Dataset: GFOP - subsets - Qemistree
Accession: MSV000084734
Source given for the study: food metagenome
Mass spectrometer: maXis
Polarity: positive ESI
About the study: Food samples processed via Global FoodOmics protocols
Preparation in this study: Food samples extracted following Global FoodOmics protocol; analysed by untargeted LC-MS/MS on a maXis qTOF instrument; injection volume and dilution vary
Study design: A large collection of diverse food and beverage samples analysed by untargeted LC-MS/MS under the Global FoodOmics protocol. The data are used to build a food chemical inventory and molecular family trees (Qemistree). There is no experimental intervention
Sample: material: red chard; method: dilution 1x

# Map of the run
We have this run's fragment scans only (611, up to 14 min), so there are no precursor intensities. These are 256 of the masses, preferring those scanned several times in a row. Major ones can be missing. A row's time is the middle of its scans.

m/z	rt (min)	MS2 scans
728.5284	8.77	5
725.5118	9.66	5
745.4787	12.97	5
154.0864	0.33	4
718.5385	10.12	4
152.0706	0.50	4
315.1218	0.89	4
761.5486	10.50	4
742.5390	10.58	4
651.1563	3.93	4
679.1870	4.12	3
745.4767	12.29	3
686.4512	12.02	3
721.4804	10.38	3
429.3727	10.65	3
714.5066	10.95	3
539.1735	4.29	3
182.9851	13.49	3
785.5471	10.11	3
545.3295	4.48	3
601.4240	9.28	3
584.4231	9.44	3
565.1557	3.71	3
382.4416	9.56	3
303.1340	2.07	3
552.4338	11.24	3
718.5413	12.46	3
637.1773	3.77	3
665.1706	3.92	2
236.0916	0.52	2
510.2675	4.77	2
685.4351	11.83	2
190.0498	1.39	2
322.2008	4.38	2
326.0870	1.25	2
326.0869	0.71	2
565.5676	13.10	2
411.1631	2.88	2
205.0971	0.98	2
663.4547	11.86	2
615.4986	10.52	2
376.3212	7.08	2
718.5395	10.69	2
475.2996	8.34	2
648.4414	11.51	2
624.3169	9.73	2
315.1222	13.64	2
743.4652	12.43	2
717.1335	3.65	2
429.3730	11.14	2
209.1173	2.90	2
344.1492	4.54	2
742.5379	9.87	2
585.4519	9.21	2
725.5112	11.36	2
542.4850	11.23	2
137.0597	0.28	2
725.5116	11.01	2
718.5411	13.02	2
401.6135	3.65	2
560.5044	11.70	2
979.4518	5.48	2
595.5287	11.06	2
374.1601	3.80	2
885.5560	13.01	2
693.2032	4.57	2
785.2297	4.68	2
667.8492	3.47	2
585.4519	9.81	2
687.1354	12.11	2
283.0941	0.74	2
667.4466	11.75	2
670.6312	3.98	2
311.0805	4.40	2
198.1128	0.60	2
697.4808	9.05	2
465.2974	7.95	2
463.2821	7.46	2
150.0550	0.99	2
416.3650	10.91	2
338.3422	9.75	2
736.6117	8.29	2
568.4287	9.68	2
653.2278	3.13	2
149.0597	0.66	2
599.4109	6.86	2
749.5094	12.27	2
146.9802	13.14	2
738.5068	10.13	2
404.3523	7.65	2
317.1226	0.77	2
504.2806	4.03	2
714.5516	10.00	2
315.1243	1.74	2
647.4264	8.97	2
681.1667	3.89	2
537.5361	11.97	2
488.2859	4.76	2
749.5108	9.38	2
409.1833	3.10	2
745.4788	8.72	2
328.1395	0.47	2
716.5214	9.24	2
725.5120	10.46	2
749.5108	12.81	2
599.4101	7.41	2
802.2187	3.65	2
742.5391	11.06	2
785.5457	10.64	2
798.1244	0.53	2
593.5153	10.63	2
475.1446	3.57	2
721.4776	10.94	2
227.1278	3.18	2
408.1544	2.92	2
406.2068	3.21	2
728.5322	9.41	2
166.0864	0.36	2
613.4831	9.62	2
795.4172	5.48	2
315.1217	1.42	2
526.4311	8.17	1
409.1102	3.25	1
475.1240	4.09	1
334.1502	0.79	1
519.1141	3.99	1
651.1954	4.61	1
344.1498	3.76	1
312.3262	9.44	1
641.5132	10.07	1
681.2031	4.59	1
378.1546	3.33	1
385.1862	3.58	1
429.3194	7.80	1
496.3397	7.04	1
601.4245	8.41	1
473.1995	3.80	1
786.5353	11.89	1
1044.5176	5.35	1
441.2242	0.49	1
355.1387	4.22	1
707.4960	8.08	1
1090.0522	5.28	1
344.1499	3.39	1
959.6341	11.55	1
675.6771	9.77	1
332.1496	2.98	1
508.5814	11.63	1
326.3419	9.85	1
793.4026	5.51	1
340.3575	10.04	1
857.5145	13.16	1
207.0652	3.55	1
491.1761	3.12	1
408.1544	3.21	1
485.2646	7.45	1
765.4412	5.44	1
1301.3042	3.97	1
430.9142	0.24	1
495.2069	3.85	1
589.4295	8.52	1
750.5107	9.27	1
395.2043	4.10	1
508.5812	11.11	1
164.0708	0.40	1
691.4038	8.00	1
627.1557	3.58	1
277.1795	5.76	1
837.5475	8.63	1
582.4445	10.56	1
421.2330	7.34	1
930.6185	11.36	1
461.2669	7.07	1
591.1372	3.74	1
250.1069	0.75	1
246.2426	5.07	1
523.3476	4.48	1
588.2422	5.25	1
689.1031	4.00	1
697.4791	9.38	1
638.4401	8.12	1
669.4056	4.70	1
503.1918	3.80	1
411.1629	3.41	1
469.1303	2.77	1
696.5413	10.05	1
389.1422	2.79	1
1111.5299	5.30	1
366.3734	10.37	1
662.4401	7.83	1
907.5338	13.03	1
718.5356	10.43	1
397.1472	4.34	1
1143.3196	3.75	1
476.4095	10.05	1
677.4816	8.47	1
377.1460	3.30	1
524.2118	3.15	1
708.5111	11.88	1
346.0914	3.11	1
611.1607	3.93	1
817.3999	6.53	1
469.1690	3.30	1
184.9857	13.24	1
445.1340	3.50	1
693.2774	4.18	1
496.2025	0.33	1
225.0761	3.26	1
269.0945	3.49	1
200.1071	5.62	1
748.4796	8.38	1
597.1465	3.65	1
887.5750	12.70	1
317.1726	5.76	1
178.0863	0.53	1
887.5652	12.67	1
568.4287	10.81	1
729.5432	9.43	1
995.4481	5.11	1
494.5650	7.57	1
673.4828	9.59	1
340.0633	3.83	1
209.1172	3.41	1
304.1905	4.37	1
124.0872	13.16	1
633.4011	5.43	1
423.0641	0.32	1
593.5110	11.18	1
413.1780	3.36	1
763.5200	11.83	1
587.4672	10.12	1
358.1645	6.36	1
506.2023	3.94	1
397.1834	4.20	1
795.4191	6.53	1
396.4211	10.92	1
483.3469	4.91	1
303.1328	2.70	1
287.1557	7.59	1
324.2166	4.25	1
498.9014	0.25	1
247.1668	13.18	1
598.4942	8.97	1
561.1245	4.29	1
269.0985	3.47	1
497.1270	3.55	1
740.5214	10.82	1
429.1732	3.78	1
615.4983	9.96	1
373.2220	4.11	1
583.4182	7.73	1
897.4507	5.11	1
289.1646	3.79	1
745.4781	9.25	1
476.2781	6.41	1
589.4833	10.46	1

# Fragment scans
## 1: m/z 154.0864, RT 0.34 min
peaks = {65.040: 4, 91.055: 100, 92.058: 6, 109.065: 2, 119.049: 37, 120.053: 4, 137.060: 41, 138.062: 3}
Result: Dopamine, C8H11NO2, [M+H]+, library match (level 2). SMILES NCCc1ccc(O)c(O)c1.
Assigned peaks:
- 91.055 C7H7+ benzyl/tropylium
- 109.065 C7H9O+
- 119.049 C8H7O+
- 137.060 C8H9O2+

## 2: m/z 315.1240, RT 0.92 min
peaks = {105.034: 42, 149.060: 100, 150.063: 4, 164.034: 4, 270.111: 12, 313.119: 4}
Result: [M+H]+ of C18H18O5; probably Diethylene glycol dibenzoate, O=C(OCCOCCOC(=O)c1ccccc1)c1ccccc1 or a near isomer. Estimated probability 0.88.
Assigned peaks:
- 105.034 C7H5O+
- 149.060 C9H9O2+
Ranked candidates for C18H18O5 [M+H]+:
- Diethylene glycol dibenzoate, O=C(OCCOCCOC(=O)c1ccccc1)c1ccccc1: 0.42
- not listed: 0.58

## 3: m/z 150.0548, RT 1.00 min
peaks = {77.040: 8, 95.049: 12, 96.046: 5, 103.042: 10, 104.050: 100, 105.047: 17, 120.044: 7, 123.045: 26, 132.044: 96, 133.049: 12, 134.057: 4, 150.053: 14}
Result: Likely 5,6-Dihydroxyindole, Oc1cc2cc[nH]c2cc1O (C8H7NO2, [M+H]+). Estimated probability 0.70.
Assigned peaks:
- 95.049 C6H7O+
- 104.050 C7H6N+
- 120.044 C7H6NO+
- 123.045 C7H7O2+
- 132.044 C8H6NO+
Ranked candidates for C8H7NO2 [M+H]+:
- 5,6-Dihydroxyindole, Oc1cc2cc[nH]c2cc1O: 0.70
- not listed: 0.30

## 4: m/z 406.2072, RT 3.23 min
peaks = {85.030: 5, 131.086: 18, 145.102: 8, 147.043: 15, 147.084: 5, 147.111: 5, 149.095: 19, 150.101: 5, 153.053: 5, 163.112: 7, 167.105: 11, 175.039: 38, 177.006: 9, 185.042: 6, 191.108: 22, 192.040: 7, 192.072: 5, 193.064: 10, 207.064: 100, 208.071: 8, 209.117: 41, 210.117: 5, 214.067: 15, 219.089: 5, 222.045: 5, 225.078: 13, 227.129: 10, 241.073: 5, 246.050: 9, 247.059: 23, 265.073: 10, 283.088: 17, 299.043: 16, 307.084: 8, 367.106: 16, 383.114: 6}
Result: Tentatively 12:4+3O fatty acyl hexoside, O=C(O)CC1CCC(=O)C1CC=CCCOC1OC(CO)C(O)C(O)C1O or a related isomer (C18H28O9, [M+NH4]+). This scan alone may not settle the call. Estimated probability 0.66.
Assigned peaks:
- 131.086 C10H11+
- 145.102 C11H13+
- 149.095 C10H13O+
- 163.112 C11H15O+
- 175.039 C10H7O3+
- 191.108 C12H15O2+
- 207.064 C11H11O4+
- 209.117 C12H17O3+
- 227.129 C12H19O4+
Ranked candidates for C18H28O9 [M+NH4]+:
- 12:4+3O fatty acyl hexoside, O=C(O)CC1CCC(=O)C1CC=CCCOC1OC(CO)C(O)C(O)C1O: 0.10
- CC=CC(CC1C(=O)CCC1CC(=O)O)OC1OC(CO)C(O)C(O)C1O: 0.06
- beta-Glucopyranosyl-11-hydroxyjasmonic acid, CC(C=CCC1C(=O)CCC1CC(=O)O)OC1OC(CO)C(O)C(O)C1O: 0.04
- O=C(O)CC1CCC(=O)C1CC=CCCOC1C(CO)OC(O)C(O)C1O: 0.03
- not listed: 0.77

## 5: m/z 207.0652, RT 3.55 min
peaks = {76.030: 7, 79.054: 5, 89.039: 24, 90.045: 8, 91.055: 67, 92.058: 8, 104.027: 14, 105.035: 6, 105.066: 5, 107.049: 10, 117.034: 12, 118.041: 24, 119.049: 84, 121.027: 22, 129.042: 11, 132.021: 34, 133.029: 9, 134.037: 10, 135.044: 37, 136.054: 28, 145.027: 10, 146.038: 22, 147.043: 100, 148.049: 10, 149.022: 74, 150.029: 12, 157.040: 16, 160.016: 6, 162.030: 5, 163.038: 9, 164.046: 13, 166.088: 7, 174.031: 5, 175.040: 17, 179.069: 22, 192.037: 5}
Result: Likely Sinapic acid, COc1cc(C=CC(=O)O)cc(OC)c1O (C11H12O5, [M+H-H2O]+). Estimated probability 0.82.
Assigned peaks:
- 79.054 C6H7+
- 89.039 C7H5+
- 91.055 C7H7+ benzyl/tropylium
- 104.027 C7H4O+•
- 107.049 C7H7O+
- 117.034 C8H5O+
- 118.041 C8H6O+•
- 119.049 C8H7O+
- 133.029 C8H5O2+
- 134.037 C8H6O2+•
- 135.044 C8H7O2+
- 147.043 C9H7O2+ coumaroyl acylium
- 149.022 C8H5O3+
- 163.038 C9H7O3+ caffeoyl acylium
- 175.040 C10H7O3+
Ranked candidates for C11H12O5 [M+H-H2O]+:
- Sinapic acid, COc1cc(C=CC(=O)O)cc(OC)c1O: 0.82
- not listed: 0.18

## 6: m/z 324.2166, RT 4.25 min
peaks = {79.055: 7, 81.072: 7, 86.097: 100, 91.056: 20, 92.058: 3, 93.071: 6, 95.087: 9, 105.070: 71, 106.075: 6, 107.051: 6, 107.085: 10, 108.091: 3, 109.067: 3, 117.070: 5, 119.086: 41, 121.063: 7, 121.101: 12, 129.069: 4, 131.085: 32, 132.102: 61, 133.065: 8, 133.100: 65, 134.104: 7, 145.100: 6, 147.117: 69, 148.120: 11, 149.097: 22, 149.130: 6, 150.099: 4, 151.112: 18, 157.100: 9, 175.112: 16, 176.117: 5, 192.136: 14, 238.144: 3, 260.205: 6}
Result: [M+H]+ of C18H29NO4; probably JA-L-Ile, CCC=CCC1C(=O)CCC1CC(=O)NC(C(=O)O)C(C)CC or a near isomer. Estimated probability 0.89.
Assigned peaks:
- 79.055 C6H7+
- 86.097 C5H12N+
- 105.070 C8H9+
- 107.085 C8H11+
- 117.070 C9H9+
- 119.086 C9H11+
- 121.101 C9H13+
- 131.085 C10H11+
- 132.102 C6H14NO2+
- 133.065 C9H9O+
- 133.100 C10H13+
- 147.117 C11H15+
- 149.097 C10H13O+
- 151.112 C10H15O+
- 175.112 C12H15O+

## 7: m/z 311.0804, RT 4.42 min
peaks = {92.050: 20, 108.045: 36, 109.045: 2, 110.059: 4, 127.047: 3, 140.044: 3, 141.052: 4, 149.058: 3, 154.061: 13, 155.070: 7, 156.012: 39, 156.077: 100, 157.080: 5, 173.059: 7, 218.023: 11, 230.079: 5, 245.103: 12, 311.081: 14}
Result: C12H14N4O4S, seen as [M+H]+. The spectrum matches Sulfadimethoxine, COc1cc(NS(=O)(=O)c2ccc(N)cc2)nc(OC)n1 (MSI level 2). Ambiguous: Sulfadoxine (COc1ncnc(NS(=O)(=O)c2ccc(N)cc2)c1OC) fits too.
Assigned peaks:
- 92.050 C6H6N+
- 108.045 C6H6NO+
- 110.059 C6H8NO+
- 154.061 C6H8N3O2+
- 155.070 C8H11O3+
- 156.012 C6H6NO2S+
- 156.077 C6H10N3O2+
- 218.023 C6H8N3O4S+
- 245.103 C12H13N4O2+
- 311.081 C12H15N4O4S+ (precursor)

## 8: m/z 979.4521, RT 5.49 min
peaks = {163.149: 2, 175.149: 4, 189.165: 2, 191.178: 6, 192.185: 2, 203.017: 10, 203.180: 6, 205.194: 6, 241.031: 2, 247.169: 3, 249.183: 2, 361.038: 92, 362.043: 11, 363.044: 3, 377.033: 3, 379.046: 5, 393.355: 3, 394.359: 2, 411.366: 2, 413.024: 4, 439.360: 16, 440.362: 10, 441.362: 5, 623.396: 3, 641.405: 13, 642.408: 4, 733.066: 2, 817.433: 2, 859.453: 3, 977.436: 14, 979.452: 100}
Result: [M+Na]+ of C47H72O20; probably Betavulgaroside III, CC1(C)CCC2(C(=O)OC3OC(CO)C(O)C(O)C3O)CCC3(C)C(=CCC4C5(C)CCC(OC6OC(C(=O)O)C(O)C(OC(OCC(=O)O)C(O)C(=O)O)C6O)C(C)(C)C5CCC43C)C2C1 or a near isomer. Estimated probability 0.76. Likely class: Prenol lipids.
Assigned peaks:
- 175.149 C13H19+
- 203.017 C5H8NaO7+
- 203.180 C15H23+
- 361.038 C11H14NaO12+
- 379.046 C20H11O8+
- 440.362 C28H49NaO2+•
- 979.452 C47H72NaO20+ (precursor)

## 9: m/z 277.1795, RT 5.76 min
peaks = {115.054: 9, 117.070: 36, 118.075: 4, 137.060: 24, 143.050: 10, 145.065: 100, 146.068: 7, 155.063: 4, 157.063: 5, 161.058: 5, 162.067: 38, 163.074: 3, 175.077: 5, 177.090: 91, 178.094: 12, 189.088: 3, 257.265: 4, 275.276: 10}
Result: 6-Gingerol, C17H26O4, [M+H-H2O]+, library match (level 2). SMILES CCCCCC(O)CC(=O)CCc1ccc(O)c(OC)c1.
Assigned peaks:
- 115.054 C9H7+
- 117.070 C9H9+
- 137.060 C8H9O2+
- 143.050 C10H7O+
- 145.065 C10H9O+
- 162.067 C10H10O2+•
- 177.090 C11H13O2+

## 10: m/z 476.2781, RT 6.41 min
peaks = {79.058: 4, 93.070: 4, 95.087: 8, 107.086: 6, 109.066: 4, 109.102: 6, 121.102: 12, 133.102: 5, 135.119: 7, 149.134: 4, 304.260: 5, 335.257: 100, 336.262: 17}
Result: LPE 18:3, C23H42NO7P, [M+H]+; lysophosphatidylethanolamine by its class-specific fragments.
Assigned peaks:
- 93.070 C7H9+
- 95.087 C7H11+
- 107.086 C8H11+
- 109.102 C8H13+
- 121.102 C9H13+
- 335.257 C21H35O3+

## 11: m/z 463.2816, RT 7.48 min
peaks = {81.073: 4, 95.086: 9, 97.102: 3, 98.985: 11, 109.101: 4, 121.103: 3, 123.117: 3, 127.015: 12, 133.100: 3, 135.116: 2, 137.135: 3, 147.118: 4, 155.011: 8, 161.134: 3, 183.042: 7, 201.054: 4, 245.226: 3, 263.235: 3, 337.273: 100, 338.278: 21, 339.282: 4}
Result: Tentatively CCCCCC=CCC=CCCCCCCCC(=O)OCC(O)COP(=O)(O)OCC or a related isomer (C23H43O7P, [M+H]+). Estimated probability 0.53. Likely class: Glycerophospholipids.
Assigned peaks:
- 95.086 C7H11+
- 98.985 H4O4P+
- 109.101 C8H13+
- 127.015 C2H8O4P+
- 155.011 C3H8O5P+
- 183.042 C5H12O5P+
- 337.273 C21H37O3+
Ranked candidates for C23H43O7P [M+H]+:
- CCCCCC=CCC=CCCCCCCCC(=O)OCC(O)COP(=O)(O)OCC: 0.41
- CCCCCC=CCC=CCCCCCCCC(=O)OC(CO)COP(=O)(O)OCC (in silico): 0.05
- not listed: 0.54

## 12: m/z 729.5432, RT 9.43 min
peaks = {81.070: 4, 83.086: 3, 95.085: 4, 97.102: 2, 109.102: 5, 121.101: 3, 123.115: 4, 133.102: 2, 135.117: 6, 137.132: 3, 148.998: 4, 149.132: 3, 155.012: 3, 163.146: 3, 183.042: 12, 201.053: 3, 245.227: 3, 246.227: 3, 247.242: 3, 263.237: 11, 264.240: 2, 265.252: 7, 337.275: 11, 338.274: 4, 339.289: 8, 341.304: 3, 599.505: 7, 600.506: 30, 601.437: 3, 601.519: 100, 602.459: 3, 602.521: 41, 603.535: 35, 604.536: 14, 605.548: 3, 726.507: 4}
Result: Tentatively CCCCCC=CCC=CCCCCCCCC(=O)OC(COC(=O)CCCCCCCCCCCCCCCCC)COP(=O)(O)OCC or a related isomer (C41H77O8P, [M+H]+). Estimated probability 0.61.
Assigned peaks:
- 95.085 C7H11+
- 109.102 C8H13+
- 135.117 C10H15+
- 183.042 C5H12O5P+
- 263.237 C18H31O+
- 265.252 C18H33O+
- 337.275 C21H37O3+
- 339.289 C21H39O3+
- 599.505 C39H67O4+
- 601.519 C39H69O4+
- 603.535 C39H71O4+

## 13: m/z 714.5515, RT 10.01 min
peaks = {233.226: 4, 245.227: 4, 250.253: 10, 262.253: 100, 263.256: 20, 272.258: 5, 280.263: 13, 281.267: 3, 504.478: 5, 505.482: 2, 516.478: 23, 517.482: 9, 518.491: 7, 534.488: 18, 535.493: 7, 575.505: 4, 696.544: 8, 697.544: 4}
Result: Tentatively the lipid HexCer 34:2;O3 (C40H75NO9, [M+H]+). Estimated probability 0.53.
Assigned peaks:
- 245.227 C18H29+
- 250.253 C17H32N+
- 262.253 C18H32N+
- 272.258 C16H34NO2+
- 280.263 C18H34NO+
- 504.478 C33H62NO2+
- 516.478 C34H62NO2+
- 534.488 C34H64NO3+
- 696.544 C40H74NO8+

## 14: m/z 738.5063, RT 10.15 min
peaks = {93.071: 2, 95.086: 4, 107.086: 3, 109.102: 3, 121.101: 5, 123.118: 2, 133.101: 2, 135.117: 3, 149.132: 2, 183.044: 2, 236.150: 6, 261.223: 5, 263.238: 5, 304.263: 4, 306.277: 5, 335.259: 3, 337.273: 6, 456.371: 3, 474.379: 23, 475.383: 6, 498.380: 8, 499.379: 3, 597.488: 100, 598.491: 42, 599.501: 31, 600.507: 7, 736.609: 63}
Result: Fragments are those of a phosphatidylethanolamine. Mass fits PE 36:5, C41H72NO8P, as [M+H]+.
Assigned peaks:
- 95.086 C7H11+
- 121.101 C9H13+
- 236.150 C10H22NO5+
- 263.238 C18H31O+
- 337.273 C21H37O3+
- 597.488 C39H65O4+

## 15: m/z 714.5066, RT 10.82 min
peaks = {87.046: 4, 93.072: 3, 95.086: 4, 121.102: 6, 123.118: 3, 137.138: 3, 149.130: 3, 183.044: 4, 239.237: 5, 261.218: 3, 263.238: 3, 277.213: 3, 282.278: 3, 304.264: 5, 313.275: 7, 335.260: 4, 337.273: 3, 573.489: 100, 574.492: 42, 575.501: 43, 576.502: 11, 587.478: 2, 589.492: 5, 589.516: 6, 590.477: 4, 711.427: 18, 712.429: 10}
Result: Fragments are those of a phosphatidylethanolamine. Mass fits PE 34:3, C39H72NO8P, as [M+H]+.
Assigned peaks:
- 239.237 C16H31O+
- 304.264 C20H34NO+
- 573.489 C37H65O4+
- 575.501 C37H67O4+

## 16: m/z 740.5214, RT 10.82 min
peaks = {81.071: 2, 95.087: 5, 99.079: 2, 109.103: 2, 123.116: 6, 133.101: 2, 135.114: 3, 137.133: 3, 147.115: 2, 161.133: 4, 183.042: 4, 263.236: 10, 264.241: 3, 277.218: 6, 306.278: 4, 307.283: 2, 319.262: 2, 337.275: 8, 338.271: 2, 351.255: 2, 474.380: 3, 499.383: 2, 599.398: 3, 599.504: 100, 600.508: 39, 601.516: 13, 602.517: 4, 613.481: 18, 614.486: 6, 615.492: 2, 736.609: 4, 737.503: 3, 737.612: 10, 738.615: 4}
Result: PE 36:4, C41H74NO8P, [M+H]+; phosphatidylethanolamine by its class-specific fragments.
Assigned peaks:
- 95.087 C7H11+
- 123.116 C9H15+
- 183.042 C5H12O5P+
- 306.278 C20H36NO+
- 337.275 C21H37O3+
- 599.504 C39H67O4+

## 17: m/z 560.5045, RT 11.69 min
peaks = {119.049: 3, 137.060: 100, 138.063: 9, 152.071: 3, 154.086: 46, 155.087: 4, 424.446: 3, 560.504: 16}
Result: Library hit: CCCCCCCCCCCCCCCCCCCCCCCCCCCC(=O)NCCc1ccc(O)c(O)c1; C36H65NO3; [M+H]+. The spectrum does not place double bonds or branches.
Assigned peaks:
- 119.049 C8H7O+
- 137.060 C8H9O2+
- 152.071 C8H10NO2+
- 154.086 C8H12NO2+
- 155.087 C12H11+
- 560.504 C36H66NO3+ (precursor)

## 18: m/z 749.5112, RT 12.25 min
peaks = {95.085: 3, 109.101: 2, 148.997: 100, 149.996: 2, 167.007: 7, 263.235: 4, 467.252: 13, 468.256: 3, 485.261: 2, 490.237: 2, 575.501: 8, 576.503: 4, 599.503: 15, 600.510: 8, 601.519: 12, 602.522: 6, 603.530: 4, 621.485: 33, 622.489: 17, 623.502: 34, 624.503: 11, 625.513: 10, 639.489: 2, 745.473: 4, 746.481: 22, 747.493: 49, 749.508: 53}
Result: Tentatively CCCCCC=CCC=CCCCCCCCC(=O)OC(COC(=O)CCCCCCCC=CCCCCCCCC)COP(=O)(O)OCC or a related isomer (C41H75O8P, [M+Na]+). Estimated probability 0.51. Likely class: Glycerophospholipids.
Assigned peaks:
- 148.997 C2H7NaO4P+
- 467.252 C23H41NaO6P+
- 575.501 C35H68NaO4+
- 749.508 C41H75NaO8P+ (precursor)

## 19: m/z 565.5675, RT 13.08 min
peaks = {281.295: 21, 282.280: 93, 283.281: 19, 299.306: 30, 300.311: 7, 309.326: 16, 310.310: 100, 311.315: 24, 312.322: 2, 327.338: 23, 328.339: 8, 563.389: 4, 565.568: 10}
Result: Tentatively N-[2-(hexadecanoylamino)ethyl]octadecanamide, CCCCCCCCCCCCCCCCCC(=O)NCCNC(=O)CCCCCCCCCCCCCCC or a related isomer (C36H72N2O2, [M+H]+). Estimated probability 0.64.
Assigned peaks:
- 281.295 C18H37N2+
- 282.280 C18H36NO+
- 299.306 C18H39N2O+
- 309.326 C20H41N2+
- 310.310 C20H40NO+
- 327.338 C20H43N2O+
- 565.568 C36H73N2O2+ (precursor)

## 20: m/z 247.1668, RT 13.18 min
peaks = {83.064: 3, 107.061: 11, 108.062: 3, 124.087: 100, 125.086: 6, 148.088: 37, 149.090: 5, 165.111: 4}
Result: Tentatively 2-amino-4,6-dimethylpyrimidine, Cc1cc(C)nc(N)n1 (C6H9N3, [2M+H]+). Another ion of the same compound would help confirm this. Estimated probability 0.61.
Assigned peaks:
- 124.087 C6H10N3+

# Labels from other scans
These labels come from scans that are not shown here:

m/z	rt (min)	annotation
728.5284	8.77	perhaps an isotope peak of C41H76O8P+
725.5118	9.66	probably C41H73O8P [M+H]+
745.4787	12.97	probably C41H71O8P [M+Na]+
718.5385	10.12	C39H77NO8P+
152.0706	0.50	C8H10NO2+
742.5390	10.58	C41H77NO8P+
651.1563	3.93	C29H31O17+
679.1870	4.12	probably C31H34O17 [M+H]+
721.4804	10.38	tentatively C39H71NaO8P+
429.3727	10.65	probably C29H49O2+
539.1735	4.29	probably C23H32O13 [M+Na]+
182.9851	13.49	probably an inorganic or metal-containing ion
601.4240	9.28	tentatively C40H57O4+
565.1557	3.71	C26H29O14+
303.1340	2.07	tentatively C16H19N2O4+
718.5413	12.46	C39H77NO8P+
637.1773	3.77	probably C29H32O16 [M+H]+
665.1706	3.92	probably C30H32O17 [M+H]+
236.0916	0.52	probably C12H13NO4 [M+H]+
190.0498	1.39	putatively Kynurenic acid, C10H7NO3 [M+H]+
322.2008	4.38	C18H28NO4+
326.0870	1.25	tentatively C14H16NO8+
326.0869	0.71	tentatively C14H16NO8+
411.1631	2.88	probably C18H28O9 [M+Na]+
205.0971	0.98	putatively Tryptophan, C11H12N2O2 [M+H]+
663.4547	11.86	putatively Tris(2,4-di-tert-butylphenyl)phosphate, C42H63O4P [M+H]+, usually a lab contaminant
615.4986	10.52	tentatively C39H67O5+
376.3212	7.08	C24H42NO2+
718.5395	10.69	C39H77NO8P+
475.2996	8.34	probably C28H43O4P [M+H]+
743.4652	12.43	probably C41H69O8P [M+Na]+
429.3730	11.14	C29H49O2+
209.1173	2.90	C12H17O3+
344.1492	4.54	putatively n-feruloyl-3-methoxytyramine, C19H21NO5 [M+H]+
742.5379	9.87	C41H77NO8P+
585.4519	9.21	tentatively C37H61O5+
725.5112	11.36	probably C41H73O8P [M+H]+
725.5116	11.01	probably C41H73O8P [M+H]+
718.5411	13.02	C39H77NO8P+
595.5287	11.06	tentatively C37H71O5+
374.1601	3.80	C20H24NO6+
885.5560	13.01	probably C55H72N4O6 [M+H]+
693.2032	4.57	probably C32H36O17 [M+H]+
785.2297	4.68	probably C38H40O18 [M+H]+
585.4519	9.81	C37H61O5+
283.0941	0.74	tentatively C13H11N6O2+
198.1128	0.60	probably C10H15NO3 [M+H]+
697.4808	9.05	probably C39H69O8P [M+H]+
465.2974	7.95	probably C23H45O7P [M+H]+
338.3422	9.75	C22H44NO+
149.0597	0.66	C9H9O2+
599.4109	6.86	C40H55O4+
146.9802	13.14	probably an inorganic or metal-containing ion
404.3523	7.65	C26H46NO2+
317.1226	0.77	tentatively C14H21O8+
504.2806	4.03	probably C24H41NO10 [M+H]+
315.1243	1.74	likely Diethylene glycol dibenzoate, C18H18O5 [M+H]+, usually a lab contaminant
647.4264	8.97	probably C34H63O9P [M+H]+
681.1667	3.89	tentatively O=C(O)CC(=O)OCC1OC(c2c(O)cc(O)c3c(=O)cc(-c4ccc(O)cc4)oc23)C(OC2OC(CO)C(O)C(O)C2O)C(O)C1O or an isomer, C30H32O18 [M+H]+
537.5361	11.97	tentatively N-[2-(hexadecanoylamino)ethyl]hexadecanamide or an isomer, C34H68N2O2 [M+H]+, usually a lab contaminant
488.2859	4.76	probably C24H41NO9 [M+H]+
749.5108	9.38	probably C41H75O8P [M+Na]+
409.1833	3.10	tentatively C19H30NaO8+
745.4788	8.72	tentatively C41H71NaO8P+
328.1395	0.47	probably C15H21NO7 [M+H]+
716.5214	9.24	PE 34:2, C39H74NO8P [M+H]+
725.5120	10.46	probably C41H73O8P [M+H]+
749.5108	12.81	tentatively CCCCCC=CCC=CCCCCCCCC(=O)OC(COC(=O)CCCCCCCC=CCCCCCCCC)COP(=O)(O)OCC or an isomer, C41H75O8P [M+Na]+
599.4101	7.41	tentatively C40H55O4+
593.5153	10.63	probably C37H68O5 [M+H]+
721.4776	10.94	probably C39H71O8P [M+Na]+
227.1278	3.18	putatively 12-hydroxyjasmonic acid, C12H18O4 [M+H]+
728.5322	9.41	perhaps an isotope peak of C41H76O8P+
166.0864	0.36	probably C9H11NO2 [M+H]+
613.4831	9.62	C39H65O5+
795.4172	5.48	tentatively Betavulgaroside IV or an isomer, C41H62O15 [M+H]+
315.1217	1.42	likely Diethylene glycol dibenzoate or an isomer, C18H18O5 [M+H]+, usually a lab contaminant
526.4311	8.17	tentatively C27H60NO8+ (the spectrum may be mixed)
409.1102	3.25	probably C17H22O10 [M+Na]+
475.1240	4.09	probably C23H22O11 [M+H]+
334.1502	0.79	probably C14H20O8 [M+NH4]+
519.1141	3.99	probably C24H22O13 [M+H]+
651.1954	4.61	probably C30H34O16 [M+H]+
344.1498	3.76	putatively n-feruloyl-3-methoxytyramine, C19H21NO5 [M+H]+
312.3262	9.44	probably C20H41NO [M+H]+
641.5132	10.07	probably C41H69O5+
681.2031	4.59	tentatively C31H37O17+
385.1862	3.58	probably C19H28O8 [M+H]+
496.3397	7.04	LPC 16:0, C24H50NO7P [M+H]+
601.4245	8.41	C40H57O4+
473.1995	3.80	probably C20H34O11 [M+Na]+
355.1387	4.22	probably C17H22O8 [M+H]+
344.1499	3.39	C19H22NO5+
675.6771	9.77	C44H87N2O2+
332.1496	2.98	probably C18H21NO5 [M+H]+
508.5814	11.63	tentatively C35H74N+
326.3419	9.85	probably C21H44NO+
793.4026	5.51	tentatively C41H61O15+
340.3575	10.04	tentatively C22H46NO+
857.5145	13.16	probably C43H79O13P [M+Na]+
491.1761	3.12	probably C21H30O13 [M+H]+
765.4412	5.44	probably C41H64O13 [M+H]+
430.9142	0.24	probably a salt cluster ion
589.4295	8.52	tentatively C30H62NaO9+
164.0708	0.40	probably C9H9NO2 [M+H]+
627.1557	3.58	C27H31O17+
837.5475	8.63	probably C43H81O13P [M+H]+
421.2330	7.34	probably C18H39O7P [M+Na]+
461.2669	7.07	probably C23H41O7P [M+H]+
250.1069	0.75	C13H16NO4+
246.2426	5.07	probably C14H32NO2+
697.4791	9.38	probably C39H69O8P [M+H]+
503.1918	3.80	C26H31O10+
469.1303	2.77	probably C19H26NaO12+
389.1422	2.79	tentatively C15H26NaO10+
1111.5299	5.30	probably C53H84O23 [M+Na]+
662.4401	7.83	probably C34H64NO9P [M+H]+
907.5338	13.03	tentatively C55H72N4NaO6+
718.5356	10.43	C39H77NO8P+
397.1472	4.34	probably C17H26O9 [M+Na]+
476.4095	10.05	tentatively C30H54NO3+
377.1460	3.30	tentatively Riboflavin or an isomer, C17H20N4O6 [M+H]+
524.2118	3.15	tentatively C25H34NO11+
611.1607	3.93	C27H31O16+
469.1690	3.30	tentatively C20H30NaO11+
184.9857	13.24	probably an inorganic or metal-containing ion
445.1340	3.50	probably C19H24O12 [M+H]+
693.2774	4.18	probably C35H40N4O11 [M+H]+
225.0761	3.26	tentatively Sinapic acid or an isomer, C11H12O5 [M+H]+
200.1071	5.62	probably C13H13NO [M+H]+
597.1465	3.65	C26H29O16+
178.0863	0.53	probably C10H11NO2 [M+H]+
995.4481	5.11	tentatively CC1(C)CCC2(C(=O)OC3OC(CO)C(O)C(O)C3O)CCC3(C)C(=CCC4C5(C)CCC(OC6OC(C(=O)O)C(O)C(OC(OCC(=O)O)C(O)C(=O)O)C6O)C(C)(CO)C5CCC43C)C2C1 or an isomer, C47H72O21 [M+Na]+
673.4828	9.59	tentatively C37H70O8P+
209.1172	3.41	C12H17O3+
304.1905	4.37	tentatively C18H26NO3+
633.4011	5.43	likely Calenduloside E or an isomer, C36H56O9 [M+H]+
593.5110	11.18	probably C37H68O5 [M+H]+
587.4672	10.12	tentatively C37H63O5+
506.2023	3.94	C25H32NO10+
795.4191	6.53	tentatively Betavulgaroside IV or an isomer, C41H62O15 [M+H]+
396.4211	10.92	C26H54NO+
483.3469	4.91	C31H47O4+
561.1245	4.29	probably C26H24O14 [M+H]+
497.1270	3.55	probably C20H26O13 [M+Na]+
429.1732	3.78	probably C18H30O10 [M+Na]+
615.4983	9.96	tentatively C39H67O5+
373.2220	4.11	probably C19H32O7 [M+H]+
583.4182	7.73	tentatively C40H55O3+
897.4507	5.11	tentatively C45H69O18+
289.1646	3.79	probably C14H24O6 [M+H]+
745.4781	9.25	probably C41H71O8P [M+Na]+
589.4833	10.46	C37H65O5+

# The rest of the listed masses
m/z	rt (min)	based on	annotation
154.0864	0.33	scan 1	putatively Dopamine, C8H11NO2 [M+H]+
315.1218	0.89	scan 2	likely Diethylene glycol dibenzoate or an isomer, C18H18O5 [M+H]+, usually a lab contaminant
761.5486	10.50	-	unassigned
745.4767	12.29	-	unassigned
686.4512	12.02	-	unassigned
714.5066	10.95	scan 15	PE 34:3, C39H72NO8P [M+H]+
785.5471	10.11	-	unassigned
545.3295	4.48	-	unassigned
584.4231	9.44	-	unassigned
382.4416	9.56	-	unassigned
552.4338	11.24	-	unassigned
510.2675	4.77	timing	probably [M+Na]+ of the molecule that gives 488.2859 (C24H41NO9)
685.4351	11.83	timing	probably [M+Na]+ of the molecule that gives 663.4547 (putatively Tris(2,4-di-tert-butylphenyl)phosphate), usually a lab contaminant
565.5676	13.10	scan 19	tentatively N-[2-(hexadecanoylamino)ethyl]octadecanamide or an isomer, C36H72N2O2 [M+H]+, usually a lab contaminant
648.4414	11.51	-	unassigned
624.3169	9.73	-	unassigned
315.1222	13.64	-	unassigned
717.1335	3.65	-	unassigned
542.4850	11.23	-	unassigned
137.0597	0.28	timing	probably [M+H-NH3]+ of the molecule that gives 154.0864 (putatively Dopamine)
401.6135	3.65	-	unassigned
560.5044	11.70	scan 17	putatively CCCCCCCCCCCCCCCCCCCCCCCCCCCC(=O)NCCc1ccc(O)c(O)c1 or an isomer, C36H65NO3 [M+H]+
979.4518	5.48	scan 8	likely Betavulgaroside III or an isomer, C47H72O20 [M+Na]+
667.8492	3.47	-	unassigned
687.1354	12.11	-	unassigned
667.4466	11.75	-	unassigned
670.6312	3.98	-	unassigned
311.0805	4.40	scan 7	putatively Sulfadimethoxine or an isomer, C12H14N4O4S [M+H]+, often an added standard
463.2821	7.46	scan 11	tentatively CCCCCC=CCC=CCCCCCCCC(=O)OCC(O)COP(=O)(O)OCC or an isomer, C23H43O7P [M+H]+
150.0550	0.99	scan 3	likely 5,6-Dihydroxyindole, C8H7NO2 [M+H]+
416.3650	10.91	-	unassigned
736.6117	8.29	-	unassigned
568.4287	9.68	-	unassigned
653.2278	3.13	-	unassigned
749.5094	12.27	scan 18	tentatively CCCCCC=CCC=CCCCCCCCC(=O)OC(COC(=O)CCCCCCCC=CCCCCCCCC)COP(=O)(O)OCC or an isomer, C41H75O8P [M+Na]+
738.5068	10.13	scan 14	PE 36:5, C41H72NO8P [M+H]+
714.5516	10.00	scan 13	tentatively HexCer 34:2;O3, C40H75NO9 [M+H]+
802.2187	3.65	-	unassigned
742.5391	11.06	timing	probably [M+NH4]+ of the molecule that gives 725.5116 (C41H73O8P)
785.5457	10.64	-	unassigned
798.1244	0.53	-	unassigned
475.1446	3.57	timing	probably [M+H]+ of the molecule that gives 497.1270 (C20H26O13)
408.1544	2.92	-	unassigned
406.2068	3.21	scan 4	tentatively 12:4+3O fatty acyl hexoside or an isomer, C18H28O9 [M+NH4]+
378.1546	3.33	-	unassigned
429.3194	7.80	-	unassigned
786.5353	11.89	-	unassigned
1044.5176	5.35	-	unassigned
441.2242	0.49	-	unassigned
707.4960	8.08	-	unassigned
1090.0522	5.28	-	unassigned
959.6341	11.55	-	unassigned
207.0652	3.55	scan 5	likely Sinapic acid, C11H12O5 [M+H-H2O]+
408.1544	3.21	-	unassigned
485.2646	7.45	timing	probably [M+Na]+ of the molecule that gives 463.2821 (tentatively CCCCCC=CCC=CCCCCCCCC(=O)OCC(O)COP(=O)(O)OCC or an isomer)
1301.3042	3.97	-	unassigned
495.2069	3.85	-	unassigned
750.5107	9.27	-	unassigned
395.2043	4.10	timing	probably [M+Na]+ of the molecule that gives 373.2220 (C19H32O7)
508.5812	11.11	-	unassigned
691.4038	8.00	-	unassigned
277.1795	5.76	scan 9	putatively 6-Gingerol, C17H26O4 [M+H-H2O]+
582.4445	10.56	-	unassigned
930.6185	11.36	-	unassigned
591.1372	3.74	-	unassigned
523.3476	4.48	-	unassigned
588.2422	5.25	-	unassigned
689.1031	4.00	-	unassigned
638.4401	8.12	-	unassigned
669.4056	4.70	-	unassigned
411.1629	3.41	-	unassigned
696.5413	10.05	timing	probably [M+H-H2O]+ of the molecule that gives 714.5516 (tentatively HexCer 34:2;O3)
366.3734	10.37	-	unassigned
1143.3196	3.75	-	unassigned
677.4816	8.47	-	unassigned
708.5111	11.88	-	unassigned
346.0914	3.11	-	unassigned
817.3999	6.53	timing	probably [M+Na]+ of the molecule that gives 795.4191 (tentatively Betavulgaroside IV or an isomer)
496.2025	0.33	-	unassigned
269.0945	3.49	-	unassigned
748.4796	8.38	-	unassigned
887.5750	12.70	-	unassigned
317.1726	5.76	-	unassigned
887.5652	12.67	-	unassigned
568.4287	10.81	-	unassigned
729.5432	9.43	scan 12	tentatively CCCCCC=CCC=CCCCCCCCC(=O)OC(COC(=O)CCCCCCCCCCCCCCCCC)COP(=O)(O)OCC or an isomer, C41H77O8P [M+H]+
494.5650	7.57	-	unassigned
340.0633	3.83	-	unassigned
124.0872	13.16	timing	probably [M+H]+ of the molecule that gives 247.1668 (tentatively 2-amino-4,6-dimethylpyrimidine)
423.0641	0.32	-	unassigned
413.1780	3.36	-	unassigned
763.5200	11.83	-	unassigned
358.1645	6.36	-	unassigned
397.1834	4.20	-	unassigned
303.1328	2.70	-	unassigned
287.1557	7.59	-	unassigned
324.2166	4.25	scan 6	likely JA-L-Ile or an isomer, C18H29NO4 [M+H]+
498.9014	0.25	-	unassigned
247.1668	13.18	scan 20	tentatively 2-amino-4,6-dimethylpyrimidine, C6H9N3 [2M+H]+
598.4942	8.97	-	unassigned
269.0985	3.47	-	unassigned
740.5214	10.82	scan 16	PE 36:4, C41H74NO8P [M+H]+
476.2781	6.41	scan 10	LPE 18:3, C23H42NO7P [M+H]+

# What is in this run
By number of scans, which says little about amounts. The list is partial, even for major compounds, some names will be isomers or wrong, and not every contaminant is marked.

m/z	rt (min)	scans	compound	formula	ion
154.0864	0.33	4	putatively Dopamine	C8H11NO2	[M+H]+
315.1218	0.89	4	likely Diethylene glycol dibenzoate or an isomer, usually a lab contaminant	C18H18O5	[M+H]+
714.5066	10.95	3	PE 34:3	C39H72NO8P	[M+H]+
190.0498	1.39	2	putatively Kynurenic acid	C10H7NO3	[M+H]+
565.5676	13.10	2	tentatively N-[2-(hexadecanoylamino)ethyl]octadecanamide or an isomer, usually a lab contaminant	C36H72N2O2	[M+H]+
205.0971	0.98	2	putatively Tryptophan	C11H12N2O2	[M+H]+
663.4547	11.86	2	putatively Tris(2,4-di-tert-butylphenyl)phosphate, usually a lab contaminant	C42H63O4P	[M+H]+
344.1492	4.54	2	putatively n-feruloyl-3-methoxytyramine	C19H21NO5	[M+H]+
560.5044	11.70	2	putatively CCCCCCCCCCCCCCCCCCCCCCCCCCCC(=O)NCCc1ccc(O)c(O)c1 or an isomer	C36H65NO3	[M+H]+
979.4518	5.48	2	likely Betavulgaroside III or an isomer	C47H72O20	[M+Na]+
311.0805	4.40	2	putatively Sulfadimethoxine or an isomer, often an added standard	C12H14N4O4S	[M+H]+
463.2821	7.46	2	tentatively CCCCCC=CCC=CCCCCCCCC(=O)OCC(O)COP(=O)(O)OCC or an isomer	C23H43O7P	[M+H]+
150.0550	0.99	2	likely 5,6-Dihydroxyindole	C8H7NO2	[M+H]+
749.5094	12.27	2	tentatively CCCCCC=CCC=CCCCCCCCC(=O)OC(COC(=O)CCCCCCCC=CCCCCCCCC)COP(=O)(O)OCC or an isomer	C41H75O8P	[M+Na]+
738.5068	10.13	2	PE 36:5	C41H72NO8P	[M+H]+
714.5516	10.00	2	tentatively HexCer 34:2;O3	C40H75NO9	[M+H]+
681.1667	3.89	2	tentatively O=C(O)CC(=O)OCC1OC(c2c(O)cc(O)c3c(=O)cc(-c4ccc(O)cc4)oc23)C(OC2OC(CO)C(O)C(O)C2O)C(O)C1O or an isomer	C30H32O18	[M+H]+
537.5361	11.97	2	tentatively N-[2-(hexadecanoylamino)ethyl]hexadecanamide or an isomer, usually a lab contaminant	C34H68N2O2	[M+H]+
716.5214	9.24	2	PE 34:2	C39H74NO8P	[M+H]+
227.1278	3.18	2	putatively 12-hydroxyjasmonic acid	C12H18O4	[M+H]+
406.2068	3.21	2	tentatively 12:4+3O fatty acyl hexoside or an isomer	C18H28O9	[M+NH4]+
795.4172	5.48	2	tentatively Betavulgaroside IV or an isomer	C41H62O15	[M+H]+
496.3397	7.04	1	LPC 16:0	C24H50NO7P	[M+H]+
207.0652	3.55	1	likely Sinapic acid	C11H12O5	[M+H-H2O]+
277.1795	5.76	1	putatively 6-Gingerol	C17H26O4	[M+H-H2O]+
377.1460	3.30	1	tentatively Riboflavin or an isomer	C17H20N4O6	[M+H]+
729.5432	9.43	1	tentatively CCCCCC=CCC=CCCCCCCCC(=O)OC(COC(=O)CCCCCCCCCCCCCCCCC)COP(=O)(O)OCC or an isomer	C41H77O8P	[M+H]+
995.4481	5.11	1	tentatively CC1(C)CCC2(C(=O)OC3OC(CO)C(O)C(O)C3O)CCC3(C)C(=CCC4C5(C)CCC(OC6OC(C(=O)O)C(O)C(OC(OCC(=O)O)C(O)C(=O)O)C6O)C(C)(CO)C5CCC43C)C2C1 or an isomer	C47H72O21	[M+Na]+
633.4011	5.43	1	likely Calenduloside E or an isomer	C36H56O9	[M+H]+
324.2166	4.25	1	likely JA-L-Ile or an isomer	C18H29NO4	[M+H]+
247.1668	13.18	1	tentatively 2-amino-4,6-dimethylpyrimidine	C6H9N3	[2M+H]+
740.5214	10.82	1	PE 36:4	C41H74NO8P	[M+H]+
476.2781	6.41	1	LPE 18:3	C23H42NO7P	[M+H]+